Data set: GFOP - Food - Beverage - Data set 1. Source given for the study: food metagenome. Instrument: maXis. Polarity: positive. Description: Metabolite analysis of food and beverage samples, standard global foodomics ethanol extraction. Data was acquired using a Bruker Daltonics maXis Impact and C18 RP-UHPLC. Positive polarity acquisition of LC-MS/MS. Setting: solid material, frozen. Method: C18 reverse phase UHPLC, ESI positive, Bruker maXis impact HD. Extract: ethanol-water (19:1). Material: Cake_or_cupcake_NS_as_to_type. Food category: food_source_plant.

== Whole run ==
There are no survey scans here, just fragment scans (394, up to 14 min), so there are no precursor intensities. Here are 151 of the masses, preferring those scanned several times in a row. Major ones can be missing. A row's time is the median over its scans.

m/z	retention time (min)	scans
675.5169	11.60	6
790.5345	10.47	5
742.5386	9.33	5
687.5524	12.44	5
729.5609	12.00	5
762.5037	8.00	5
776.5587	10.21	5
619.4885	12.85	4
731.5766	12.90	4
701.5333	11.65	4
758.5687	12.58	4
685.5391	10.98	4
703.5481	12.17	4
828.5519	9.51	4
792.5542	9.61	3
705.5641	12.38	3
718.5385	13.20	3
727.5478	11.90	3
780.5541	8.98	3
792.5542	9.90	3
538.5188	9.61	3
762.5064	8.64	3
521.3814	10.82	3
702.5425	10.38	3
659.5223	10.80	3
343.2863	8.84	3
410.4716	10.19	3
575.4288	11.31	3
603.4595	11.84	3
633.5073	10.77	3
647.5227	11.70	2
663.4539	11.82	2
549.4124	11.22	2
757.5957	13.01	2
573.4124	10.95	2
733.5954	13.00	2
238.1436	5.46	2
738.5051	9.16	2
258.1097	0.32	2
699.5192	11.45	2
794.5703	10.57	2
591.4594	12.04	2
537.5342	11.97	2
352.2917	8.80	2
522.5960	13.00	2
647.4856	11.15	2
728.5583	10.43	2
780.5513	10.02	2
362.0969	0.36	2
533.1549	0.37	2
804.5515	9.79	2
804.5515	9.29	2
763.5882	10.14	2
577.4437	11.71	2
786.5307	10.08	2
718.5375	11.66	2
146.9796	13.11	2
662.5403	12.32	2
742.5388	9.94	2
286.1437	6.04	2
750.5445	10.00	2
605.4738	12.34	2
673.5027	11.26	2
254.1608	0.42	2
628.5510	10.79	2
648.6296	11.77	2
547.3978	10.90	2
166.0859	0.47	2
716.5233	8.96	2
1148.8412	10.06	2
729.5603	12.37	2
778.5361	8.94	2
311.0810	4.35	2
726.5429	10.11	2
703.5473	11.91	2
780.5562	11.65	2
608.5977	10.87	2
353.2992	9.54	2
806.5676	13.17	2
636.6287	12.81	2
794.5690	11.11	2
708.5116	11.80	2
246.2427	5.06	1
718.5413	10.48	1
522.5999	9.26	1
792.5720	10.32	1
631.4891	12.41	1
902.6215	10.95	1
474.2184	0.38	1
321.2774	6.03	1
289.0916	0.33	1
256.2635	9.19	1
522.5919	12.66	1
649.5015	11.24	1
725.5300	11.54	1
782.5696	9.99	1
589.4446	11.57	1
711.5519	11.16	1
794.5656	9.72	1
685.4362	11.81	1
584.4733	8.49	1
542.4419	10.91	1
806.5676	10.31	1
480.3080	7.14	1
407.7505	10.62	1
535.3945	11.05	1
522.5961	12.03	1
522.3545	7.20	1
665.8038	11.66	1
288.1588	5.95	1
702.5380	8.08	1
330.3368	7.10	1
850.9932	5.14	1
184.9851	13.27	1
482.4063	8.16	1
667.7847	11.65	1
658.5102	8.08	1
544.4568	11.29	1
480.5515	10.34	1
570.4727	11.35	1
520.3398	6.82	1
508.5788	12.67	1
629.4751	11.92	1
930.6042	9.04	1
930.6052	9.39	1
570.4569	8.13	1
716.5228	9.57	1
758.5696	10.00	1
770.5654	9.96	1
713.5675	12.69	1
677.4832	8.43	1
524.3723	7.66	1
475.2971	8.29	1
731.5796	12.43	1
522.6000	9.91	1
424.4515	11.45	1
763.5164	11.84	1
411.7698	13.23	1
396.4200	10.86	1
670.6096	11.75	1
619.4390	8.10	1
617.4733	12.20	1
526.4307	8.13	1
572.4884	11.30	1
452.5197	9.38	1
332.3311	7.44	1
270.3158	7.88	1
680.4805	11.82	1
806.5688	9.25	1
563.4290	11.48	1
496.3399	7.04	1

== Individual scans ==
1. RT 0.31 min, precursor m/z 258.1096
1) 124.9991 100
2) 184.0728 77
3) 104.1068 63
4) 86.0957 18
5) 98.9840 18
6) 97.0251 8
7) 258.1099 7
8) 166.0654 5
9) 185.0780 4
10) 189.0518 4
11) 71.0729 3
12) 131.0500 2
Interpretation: Neutral formula C8H20NO6P ([M+H]+); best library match Glycero-3-phosphocholine, SMILES C[N+](C)(C)CCOP(=O)([O-])OCC(O)CO. The spectrum does not separate it from LPE O-3:0 (CCCOCC(O)COP(=O)(O)OCCN).
Annotated peaks:
86.0957 C5H12N+
98.9840 H4O4P+
104.1068 C5H14NO+
124.9991 C2H6O4P+
258.1099 precursor

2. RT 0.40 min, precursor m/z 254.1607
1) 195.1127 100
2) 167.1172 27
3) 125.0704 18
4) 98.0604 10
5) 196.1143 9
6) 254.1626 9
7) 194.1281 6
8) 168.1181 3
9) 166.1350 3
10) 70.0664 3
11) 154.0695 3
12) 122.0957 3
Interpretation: Tentatively Verpacamide A, NC(N)=NCCCC1NC(=O)C2CCCN2C1=O or a related isomer (C11H19N5O2, [M+H]+). Estimated probability 0.68. Likely class: Carboxylic acids and derivatives.
Annotated peaks:
98.0604 C5H8NO+
125.0704 C6H9N2O+
167.1172 C9H15N2O+ loss of C2H5N3O
194.1281 C10H16N3O+ loss of CH4N2O
195.1127 C10H15N2O2+ loss of CH5N3
254.1626 precursor

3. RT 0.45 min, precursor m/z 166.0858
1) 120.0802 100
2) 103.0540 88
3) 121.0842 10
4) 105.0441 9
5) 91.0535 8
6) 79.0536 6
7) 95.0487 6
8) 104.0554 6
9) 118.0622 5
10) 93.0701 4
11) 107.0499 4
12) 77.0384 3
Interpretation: Neutral formula C9H11NO2 ([M+H]+); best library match Phenylalanine, SMILES NC(Cc1ccccc1)C(=O)O. A positional isomer or stereoisomer could give the same spectrum.
Annotated peaks:
79.0536 C6H7+ (*c1ccccc1)
91.0535 C7H7+ benzyl/tropylium
93.0701 C7H9+ (*Cc1ccccc1)
95.0487 C6H7O+ loss of C3H5NO
103.0540 C8H7+ loss of CH5NO2
120.0802 C8H10N+ phenylalanine immonium

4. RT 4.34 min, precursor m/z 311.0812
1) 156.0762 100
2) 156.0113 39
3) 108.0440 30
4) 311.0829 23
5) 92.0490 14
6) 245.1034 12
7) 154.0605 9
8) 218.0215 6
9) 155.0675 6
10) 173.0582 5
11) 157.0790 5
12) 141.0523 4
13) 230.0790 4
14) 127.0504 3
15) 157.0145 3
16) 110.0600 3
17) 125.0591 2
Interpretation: [M+H]+ of C12H14N4O4S, probably Sulfadimethoxine, COc1cc(NS(=O)(=O)c2ccc(N)cc2)nc(OC)n1. Estimated probability 0.79.
Annotated peaks:
92.0490 C6H6N+ (*c1ccc(N)cc1)
108.0440 C6H6NO+
154.0605 C6H8N3O2+ (*Nc1cc(OC)nc(OC)n1)
156.0113 C6H6NO2S+ (*S(=O)(=O)c1ccc(N)cc1)
156.0762 C6H10N3O2+ (*Nc1cc(OC)nc(OC)n1)
218.0215 C6H8N3O4S+ (*S(=O)(=O)Nc1cc(OC)nc(OC)n1)
245.1034 C12H13N4O2+ loss of H2O2S
311.0829 precursor
Possible structures for C12H14N4O4S [M+H]+ (probability):
Sulfadimethoxine, COc1cc(NS(=O)(=O)c2ccc(N)cc2)nc(OC)n1 (79%)
sulphamoprine, COc1cc(OC)nc(NS(=O)(=O)c2ccc(N)cc2)n1 (9%)
Sulfadoxine, COc1ncnc(NS(=O)(=O)c2ccc(N)cc2)c1OC (5%)
other (7%)

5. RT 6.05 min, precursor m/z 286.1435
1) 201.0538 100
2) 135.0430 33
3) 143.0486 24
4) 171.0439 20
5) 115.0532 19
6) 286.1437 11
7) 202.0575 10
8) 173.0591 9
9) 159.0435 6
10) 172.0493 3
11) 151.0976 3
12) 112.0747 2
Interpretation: C17H19NO3, seen as [M+H]+. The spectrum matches Piperine, O=C(C=CC=Cc1ccc2c(c1)OCO2)N1CCCCC1 (MSI level 2).
Annotated peaks:
112.0747 C6H10NO+ (*C(=O)N1CCCCC1)
115.0532 C9H7+
135.0430 C8H7O2+
143.0486 C10H7O+
159.0435 C10H7O2+
171.0439 C11H7O2+
173.0591 C11H9O2+ (*C=CC=Cc1ccc2c(c1)OCO2)
201.0538 C12H9O3+ (*C(=O)C=CC=Cc1ccc2c(c1)OCO2)
286.1437 precursor

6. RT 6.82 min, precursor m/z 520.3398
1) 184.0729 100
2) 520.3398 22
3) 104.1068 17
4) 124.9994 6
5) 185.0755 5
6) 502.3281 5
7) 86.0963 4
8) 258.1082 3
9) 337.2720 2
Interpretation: LPC 18:2, C26H50NO7P, [M+H]+; lysophosphatidylcholine by its class-specific fragments. The chain is known only by its carbons and double bonds.
Annotated peaks:
86.0963 C5H12N+
104.1068 C5H14NO+
124.9994 C2H6O4P+
502.3281 C26H49NO6P+ loss of H2O
520.3398 precursor

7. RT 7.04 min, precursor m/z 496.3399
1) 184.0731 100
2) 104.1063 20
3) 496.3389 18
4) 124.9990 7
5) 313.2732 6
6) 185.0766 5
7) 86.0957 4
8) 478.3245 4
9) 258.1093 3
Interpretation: Level 3: LPC 16:0 | C24H50NO7P | [M+H]+.
Annotated peaks:
86.0957 C5H12N+
104.1063 C5H14NO+
124.9990 C2H6O4P+
313.2732 C19H37O3+
496.3389 precursor

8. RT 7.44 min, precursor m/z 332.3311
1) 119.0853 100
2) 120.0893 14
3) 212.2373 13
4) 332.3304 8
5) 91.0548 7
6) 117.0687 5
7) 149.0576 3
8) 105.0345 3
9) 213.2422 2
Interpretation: [M]+ of C23H42N; probably dodecyl-[(4-ethylphenyl)methyl]-dimethylazanium, CCCCCCCCCCCC[N+](C)(C)Cc1ccc(CC)cc1 or a near isomer. Estimated probability 0.72.
Annotated peaks:
91.0548 C7H7+
117.0687 C9H9+
119.0853 C9H11+
212.2373 C14H30N+
332.3304 precursor

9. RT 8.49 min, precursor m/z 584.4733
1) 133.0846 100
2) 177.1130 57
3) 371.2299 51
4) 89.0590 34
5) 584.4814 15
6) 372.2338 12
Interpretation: Tentatively CCCCCCCCCCCCCCOCCOCCOCCOCCOCCOCCOCCOCCO or a related isomer (C30H62O9, [M+NH4]+). A better scan would help confirm this. Estimated probability 0.59.
Annotated peaks:
89.0590 C4H9O2+
133.0846 C6H13O3+

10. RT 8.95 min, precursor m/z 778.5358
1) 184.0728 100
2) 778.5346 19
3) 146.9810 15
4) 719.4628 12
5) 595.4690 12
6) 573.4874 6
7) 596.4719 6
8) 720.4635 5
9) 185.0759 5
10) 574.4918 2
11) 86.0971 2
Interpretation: [M+H]+ of PC 36:6, C44H76NO8P. Estimated probability 0.99.
Annotated peaks:
573.4874 C37H65O4+
719.4628 C41H68O8P+ loss of C3H9N
778.5346 precursor

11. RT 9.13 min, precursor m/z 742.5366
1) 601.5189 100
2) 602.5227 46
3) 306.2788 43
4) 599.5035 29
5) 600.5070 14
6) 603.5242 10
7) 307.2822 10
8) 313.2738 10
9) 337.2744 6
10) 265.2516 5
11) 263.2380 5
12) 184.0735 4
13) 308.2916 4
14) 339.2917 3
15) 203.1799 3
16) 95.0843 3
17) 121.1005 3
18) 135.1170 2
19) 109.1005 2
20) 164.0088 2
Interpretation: phosphatidylethanolamine; PE 36:3; C41H76NO8P; [M+H]+.
Annotated peaks:
265.2516 C18H33O+
306.2788 C20H36NO+
313.2738 C19H37O3+
599.5035 C39H67O4+
601.5189 C39H69O4+

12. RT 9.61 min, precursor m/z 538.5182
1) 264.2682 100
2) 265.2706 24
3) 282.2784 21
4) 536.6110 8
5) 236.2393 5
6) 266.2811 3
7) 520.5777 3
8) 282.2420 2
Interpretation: Lipid: Cer 18:1;O2/16:0 (C34H67NO3, [M+H]+). Double-bond positions are not determined.
Annotated peaks:
264.2682 C18H34N+
282.2784 C18H36NO+

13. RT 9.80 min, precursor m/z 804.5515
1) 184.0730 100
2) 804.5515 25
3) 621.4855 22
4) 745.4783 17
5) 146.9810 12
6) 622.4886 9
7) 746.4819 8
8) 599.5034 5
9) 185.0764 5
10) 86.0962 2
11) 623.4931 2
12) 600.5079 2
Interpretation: [M+H]+ of PC 38:7, C46H78NO8P. Estimated probability 0.94.
Annotated peaks:
745.4783 C43H70O8P+ loss of C3H9N
804.5515 precursor

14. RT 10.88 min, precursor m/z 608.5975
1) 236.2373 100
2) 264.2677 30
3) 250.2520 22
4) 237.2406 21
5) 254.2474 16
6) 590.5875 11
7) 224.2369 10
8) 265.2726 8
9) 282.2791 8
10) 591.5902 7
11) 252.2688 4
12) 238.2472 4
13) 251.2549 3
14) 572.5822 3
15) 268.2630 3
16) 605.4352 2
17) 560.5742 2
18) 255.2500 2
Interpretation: Tentatively the lipid Cer 39:1;O2 (C39H77NO3, [M+H]+). Estimated probability 0.65.
Annotated peaks:
224.2369 C15H30N+
236.2373 C16H30N+
250.2520 C17H32N+
254.2474 C16H32NO+
264.2677 C18H34N+
282.2791 C18H36NO+
590.5875 C39H76NO2+ loss of H2O

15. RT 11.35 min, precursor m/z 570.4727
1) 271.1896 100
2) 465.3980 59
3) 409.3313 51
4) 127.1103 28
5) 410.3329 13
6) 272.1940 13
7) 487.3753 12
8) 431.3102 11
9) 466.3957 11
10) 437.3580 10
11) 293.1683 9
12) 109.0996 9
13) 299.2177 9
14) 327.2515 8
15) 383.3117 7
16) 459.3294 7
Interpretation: Lipid: TG 30:1 (C33H60O6, [M+NH4]+). Sum composition; the individual chains are not resolved.
Annotated peaks:
271.1896 C15H27O4+
327.2515 C19H35O4+
409.3313 C25H45O4+

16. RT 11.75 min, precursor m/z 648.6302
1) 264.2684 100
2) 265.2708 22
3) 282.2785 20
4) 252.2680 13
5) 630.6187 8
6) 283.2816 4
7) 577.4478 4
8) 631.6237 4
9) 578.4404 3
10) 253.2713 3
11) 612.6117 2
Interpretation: Level 3: Cer 18:1;O2/24:1 | C42H81NO3 | [M+H]+.
Annotated peaks:
252.2680 C17H34N+
264.2684 C18H34N+
282.2785 C18H36NO+
630.6187 C42H80NO2+ loss of H2O

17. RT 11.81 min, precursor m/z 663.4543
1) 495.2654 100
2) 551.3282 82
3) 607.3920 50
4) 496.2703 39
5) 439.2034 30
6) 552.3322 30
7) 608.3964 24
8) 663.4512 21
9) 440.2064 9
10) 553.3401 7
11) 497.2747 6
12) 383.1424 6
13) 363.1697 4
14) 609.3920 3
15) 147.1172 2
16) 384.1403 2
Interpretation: Putatively Tris(2,4-di-tert-butylphenyl)phosphate (C42H63O4P, [M+H]+): CC(C)(C)c1ccc(OP(=O)(Oc2ccc(C(C)(C)C)cc2C(C)(C)C)Oc2ccc(C(C)(C)C)cc2C(C)(C)C)c(C(C)(C)C)c1.
Annotated peaks:
439.2034 C26H32O4P+
495.2654 C30H40O4P+
551.3282 C34H48O4P+
553.3401 C34H50O4P+
663.4512 precursor

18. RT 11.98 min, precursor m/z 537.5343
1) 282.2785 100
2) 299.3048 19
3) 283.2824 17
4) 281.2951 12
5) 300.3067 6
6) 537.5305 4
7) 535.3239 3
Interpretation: Tentatively N-[2-(hexadecanoylamino)ethyl]hexadecanamide, CCCCCCCCCCCCCCCC(=O)NCCNC(=O)CCCCCCCCCCCCCCC or a related isomer (C34H68N2O2, [M+H]+). Estimated probability 0.68.
Annotated peaks:
281.2951 C18H37N2+
282.2785 C18H36NO+
299.3048 C18H39N2O+
537.5305 precursor

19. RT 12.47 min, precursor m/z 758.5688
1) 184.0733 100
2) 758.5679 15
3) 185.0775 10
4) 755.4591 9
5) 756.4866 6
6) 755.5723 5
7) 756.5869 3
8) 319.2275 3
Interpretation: PC 34:2, C42H80NO8P, [M+H]+; phosphatidylcholine by its class-specific fragments.

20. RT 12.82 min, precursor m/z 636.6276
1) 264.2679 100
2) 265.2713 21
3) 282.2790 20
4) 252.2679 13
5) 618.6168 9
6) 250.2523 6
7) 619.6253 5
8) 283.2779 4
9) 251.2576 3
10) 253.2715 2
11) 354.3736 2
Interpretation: Cer 18:1;O2/23:0, C41H81NO3, [M+H]+; ceramide by its class-specific fragments. Double-bond positions are not determined.
Annotated peaks:
250.2523 C17H32N+
252.2679 C17H34N+
264.2679 C18H34N+
282.2790 C18H36NO+
618.6168 C41H80NO2+ loss of H2O

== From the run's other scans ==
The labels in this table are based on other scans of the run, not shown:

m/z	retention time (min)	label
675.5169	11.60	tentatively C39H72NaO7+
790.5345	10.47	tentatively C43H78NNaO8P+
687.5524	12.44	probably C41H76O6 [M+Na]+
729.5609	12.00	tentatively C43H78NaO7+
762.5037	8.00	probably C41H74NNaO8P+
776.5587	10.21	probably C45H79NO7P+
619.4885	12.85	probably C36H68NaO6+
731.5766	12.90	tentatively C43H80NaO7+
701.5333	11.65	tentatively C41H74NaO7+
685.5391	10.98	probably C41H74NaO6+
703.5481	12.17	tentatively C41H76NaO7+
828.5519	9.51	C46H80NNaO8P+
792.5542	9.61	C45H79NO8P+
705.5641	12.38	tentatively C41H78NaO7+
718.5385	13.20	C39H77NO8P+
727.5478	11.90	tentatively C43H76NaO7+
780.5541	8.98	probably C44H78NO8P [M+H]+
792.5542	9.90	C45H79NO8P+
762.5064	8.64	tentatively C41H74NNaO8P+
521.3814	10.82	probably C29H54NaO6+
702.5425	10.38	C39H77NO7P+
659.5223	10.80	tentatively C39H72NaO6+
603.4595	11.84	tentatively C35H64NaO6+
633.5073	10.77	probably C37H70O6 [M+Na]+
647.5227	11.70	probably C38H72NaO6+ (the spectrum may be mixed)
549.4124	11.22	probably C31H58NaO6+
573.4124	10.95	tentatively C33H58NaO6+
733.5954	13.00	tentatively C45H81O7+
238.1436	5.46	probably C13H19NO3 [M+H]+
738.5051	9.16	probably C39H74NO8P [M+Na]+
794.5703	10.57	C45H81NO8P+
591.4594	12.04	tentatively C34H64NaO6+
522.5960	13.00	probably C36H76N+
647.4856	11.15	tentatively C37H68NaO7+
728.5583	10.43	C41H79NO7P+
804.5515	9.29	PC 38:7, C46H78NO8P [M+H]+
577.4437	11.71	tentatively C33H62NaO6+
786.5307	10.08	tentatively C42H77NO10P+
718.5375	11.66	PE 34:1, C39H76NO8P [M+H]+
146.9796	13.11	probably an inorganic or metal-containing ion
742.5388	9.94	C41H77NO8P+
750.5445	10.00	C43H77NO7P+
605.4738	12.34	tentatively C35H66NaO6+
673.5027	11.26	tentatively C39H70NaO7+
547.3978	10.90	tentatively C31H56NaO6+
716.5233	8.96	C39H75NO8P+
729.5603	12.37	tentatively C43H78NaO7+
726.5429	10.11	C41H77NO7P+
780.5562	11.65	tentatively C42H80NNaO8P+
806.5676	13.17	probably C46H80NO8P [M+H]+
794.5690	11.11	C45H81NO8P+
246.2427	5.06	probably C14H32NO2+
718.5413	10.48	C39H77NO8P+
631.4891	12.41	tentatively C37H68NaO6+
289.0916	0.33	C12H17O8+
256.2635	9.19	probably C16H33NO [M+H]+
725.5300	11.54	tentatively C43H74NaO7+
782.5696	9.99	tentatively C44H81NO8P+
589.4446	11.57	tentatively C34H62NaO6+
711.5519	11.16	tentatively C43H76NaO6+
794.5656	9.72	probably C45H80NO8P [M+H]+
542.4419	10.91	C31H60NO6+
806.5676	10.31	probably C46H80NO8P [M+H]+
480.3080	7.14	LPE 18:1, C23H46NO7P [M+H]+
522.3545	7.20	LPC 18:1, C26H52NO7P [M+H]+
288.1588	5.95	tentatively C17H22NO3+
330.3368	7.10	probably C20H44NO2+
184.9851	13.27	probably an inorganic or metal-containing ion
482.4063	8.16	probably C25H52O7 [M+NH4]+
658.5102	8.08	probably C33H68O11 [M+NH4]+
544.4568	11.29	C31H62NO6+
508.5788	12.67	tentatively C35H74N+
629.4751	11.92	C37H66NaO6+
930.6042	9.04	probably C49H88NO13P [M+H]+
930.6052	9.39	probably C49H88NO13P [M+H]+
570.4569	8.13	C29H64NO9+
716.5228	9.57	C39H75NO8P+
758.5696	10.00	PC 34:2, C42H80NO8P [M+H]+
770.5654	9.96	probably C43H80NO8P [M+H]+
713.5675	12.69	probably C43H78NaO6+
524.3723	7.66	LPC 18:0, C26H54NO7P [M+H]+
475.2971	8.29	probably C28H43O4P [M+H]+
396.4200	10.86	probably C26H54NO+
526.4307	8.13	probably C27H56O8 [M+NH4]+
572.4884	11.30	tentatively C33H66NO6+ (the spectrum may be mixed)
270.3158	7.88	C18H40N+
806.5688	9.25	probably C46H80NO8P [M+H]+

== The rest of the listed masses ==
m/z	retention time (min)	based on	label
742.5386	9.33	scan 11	PE 36:3, C41H76NO8P [M+H]+
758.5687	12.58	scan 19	PC 34:2, C42H80NO8P [M+H]+
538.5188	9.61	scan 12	Cer 18:1;O2/16:0, C34H67NO3 [M+H]+
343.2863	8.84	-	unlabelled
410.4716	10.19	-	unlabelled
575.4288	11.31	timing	probably [M+Na]+ of the molecule that gives 570.4727 (TG 30:1)
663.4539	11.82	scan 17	putatively Tris(2,4-di-tert-butylphenyl)phosphate, C42H63O4P [M+H]+, usually a lab contaminant
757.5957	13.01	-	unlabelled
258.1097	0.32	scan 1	putatively Glycero-3-phosphocholine or an isomer, C8H20NO6P [M+H]+
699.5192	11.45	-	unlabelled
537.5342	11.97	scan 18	tentatively N-[2-(hexadecanoylamino)ethyl]hexadecanamide or an isomer, C34H68N2O2 [M+H]+, usually a lab contaminant
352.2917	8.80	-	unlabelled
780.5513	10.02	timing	probably [M+Na]+ of the molecule that gives 758.5696 (PC 34:2)
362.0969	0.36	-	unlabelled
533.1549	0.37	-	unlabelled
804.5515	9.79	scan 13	PC 38:7, C46H78NO8P [M+H]+
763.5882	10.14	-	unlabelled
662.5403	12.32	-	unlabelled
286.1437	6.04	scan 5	putatively Piperine, C17H19NO3 [M+H]+
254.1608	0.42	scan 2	tentatively Verpacamide A or an isomer, C11H19N5O2 [M+H]+
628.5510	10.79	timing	probably [M+NH4]+ of the molecule that gives 633.5073 (C37H70O6)
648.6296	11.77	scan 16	Cer 18:1;O2/24:1, C42H81NO3 [M+H]+
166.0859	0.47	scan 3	putatively Phenylalanine, C9H11NO2 [M+H]+
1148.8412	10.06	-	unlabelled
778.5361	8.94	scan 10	PC 36:6, C44H76NO8P [M+H]+
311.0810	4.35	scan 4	likely Sulfadimethoxine, C12H14N4O4S [M+H]+, often an added standard
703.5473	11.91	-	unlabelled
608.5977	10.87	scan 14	tentatively Cer 39:1;O2, C39H77NO3 [M+H]+
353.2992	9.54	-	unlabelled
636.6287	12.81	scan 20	Cer 18:1;O2/23:0, C41H81NO3 [M+H]+
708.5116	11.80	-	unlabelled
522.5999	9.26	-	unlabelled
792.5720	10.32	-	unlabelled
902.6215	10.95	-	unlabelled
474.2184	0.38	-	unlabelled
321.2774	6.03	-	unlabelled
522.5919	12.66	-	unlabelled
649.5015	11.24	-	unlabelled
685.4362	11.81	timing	probably [M+Na]+ of the molecule that gives 663.4539 (putatively Tris(2,4-di-tert-butylphenyl)phosphate), usually a lab contaminant
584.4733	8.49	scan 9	tentatively CCCCCCCCCCCCCCOCCOCCOCCOCCOCCOCCOCCOCCO or an isomer, C30H62O9 [M+NH4]+, usually a lab contaminant
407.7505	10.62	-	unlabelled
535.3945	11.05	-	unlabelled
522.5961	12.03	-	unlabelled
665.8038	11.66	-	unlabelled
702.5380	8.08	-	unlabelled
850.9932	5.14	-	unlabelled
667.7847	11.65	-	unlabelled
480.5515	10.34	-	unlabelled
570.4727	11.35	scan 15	TG 30:1, C33H60O6 [M+NH4]+
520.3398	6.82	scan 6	LPC 18:2, C26H50NO7P [M+H]+
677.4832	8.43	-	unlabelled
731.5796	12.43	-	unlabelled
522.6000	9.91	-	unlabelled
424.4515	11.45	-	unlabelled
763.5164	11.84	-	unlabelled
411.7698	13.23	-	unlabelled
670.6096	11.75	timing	probably [M+Na]+ of the molecule that gives 648.6296 (Cer 18:1;O2/24:1)
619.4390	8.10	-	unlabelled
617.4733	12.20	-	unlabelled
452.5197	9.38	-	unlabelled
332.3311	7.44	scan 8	likely dodecyl-[(4-ethylphenyl)methyl]-dimethylazanium or an isomer, C23H42N [M]+, usually a lab contaminant
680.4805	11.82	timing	probably [M+NH4]+ of the molecule that gives 663.4539 (putatively Tris(2,4-di-tert-butylphenyl)phosphate), usually a lab contaminant
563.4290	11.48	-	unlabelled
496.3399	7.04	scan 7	LPC 16:0, C24H50NO7P [M+H]+

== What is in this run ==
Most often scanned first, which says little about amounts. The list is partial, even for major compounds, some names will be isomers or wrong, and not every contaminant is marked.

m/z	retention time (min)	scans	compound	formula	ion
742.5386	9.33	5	PE 36:3	C41H76NO8P	[M+H]+
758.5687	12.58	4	PC 34:2	C42H80NO8P	[M+H]+
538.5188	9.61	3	Cer 18:1;O2/16:0	C34H67NO3	[M+H]+
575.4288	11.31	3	TG 30:1	C33H60O6	probably [M+Na]+
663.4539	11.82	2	putatively Tris(2,4-di-tert-butylphenyl)phosphate, usually a lab contaminant	C42H63O4P	[M+H]+
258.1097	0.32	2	putatively Glycero-3-phosphocholine or an isomer	C8H20NO6P	[M+H]+
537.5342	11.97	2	tentatively N-[2-(hexadecanoylamino)ethyl]hexadecanamide or an isomer, usually a lab contaminant	C34H68N2O2	[M+H]+
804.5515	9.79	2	PC 38:7	C46H78NO8P	[M+H]+
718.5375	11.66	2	PE 34:1	C39H76NO8P	[M+H]+
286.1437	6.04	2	putatively Piperine	C17H19NO3	[M+H]+
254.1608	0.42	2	tentatively Verpacamide A or an isomer	C11H19N5O2	[M+H]+
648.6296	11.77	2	Cer 18:1;O2/24:1	C42H81NO3	[M+H]+
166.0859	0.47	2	putatively Phenylalanine	C9H11NO2	[M+H]+
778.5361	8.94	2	PC 36:6	C44H76NO8P	[M+H]+
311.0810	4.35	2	likely Sulfadimethoxine, often an added standard	C12H14N4O4S	[M+H]+
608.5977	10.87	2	tentatively Cer 39:1;O2	C39H77NO3	[M+H]+
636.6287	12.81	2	Cer 18:1;O2/23:0	C41H81NO3	[M+H]+
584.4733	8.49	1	tentatively CCCCCCCCCCCCCCOCCOCCOCCOCCOCCOCCOCCOCCO or an isomer, usually a lab contaminant	C30H62O9	[M+NH4]+
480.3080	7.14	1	LPE 18:1	C23H46NO7P	[M+H]+
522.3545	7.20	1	LPC 18:1	C26H52NO7P	[M+H]+
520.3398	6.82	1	LPC 18:2	C26H50NO7P	[M+H]+
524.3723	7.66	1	LPC 18:0	C26H54NO7P	[M+H]+
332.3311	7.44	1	likely dodecyl-[(4-ethylphenyl)methyl]-dimethylazanium or an isomer, usually a lab contaminant	C23H42N	[M]+
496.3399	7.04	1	LPC 16:0	C24H50NO7P	[M+H]+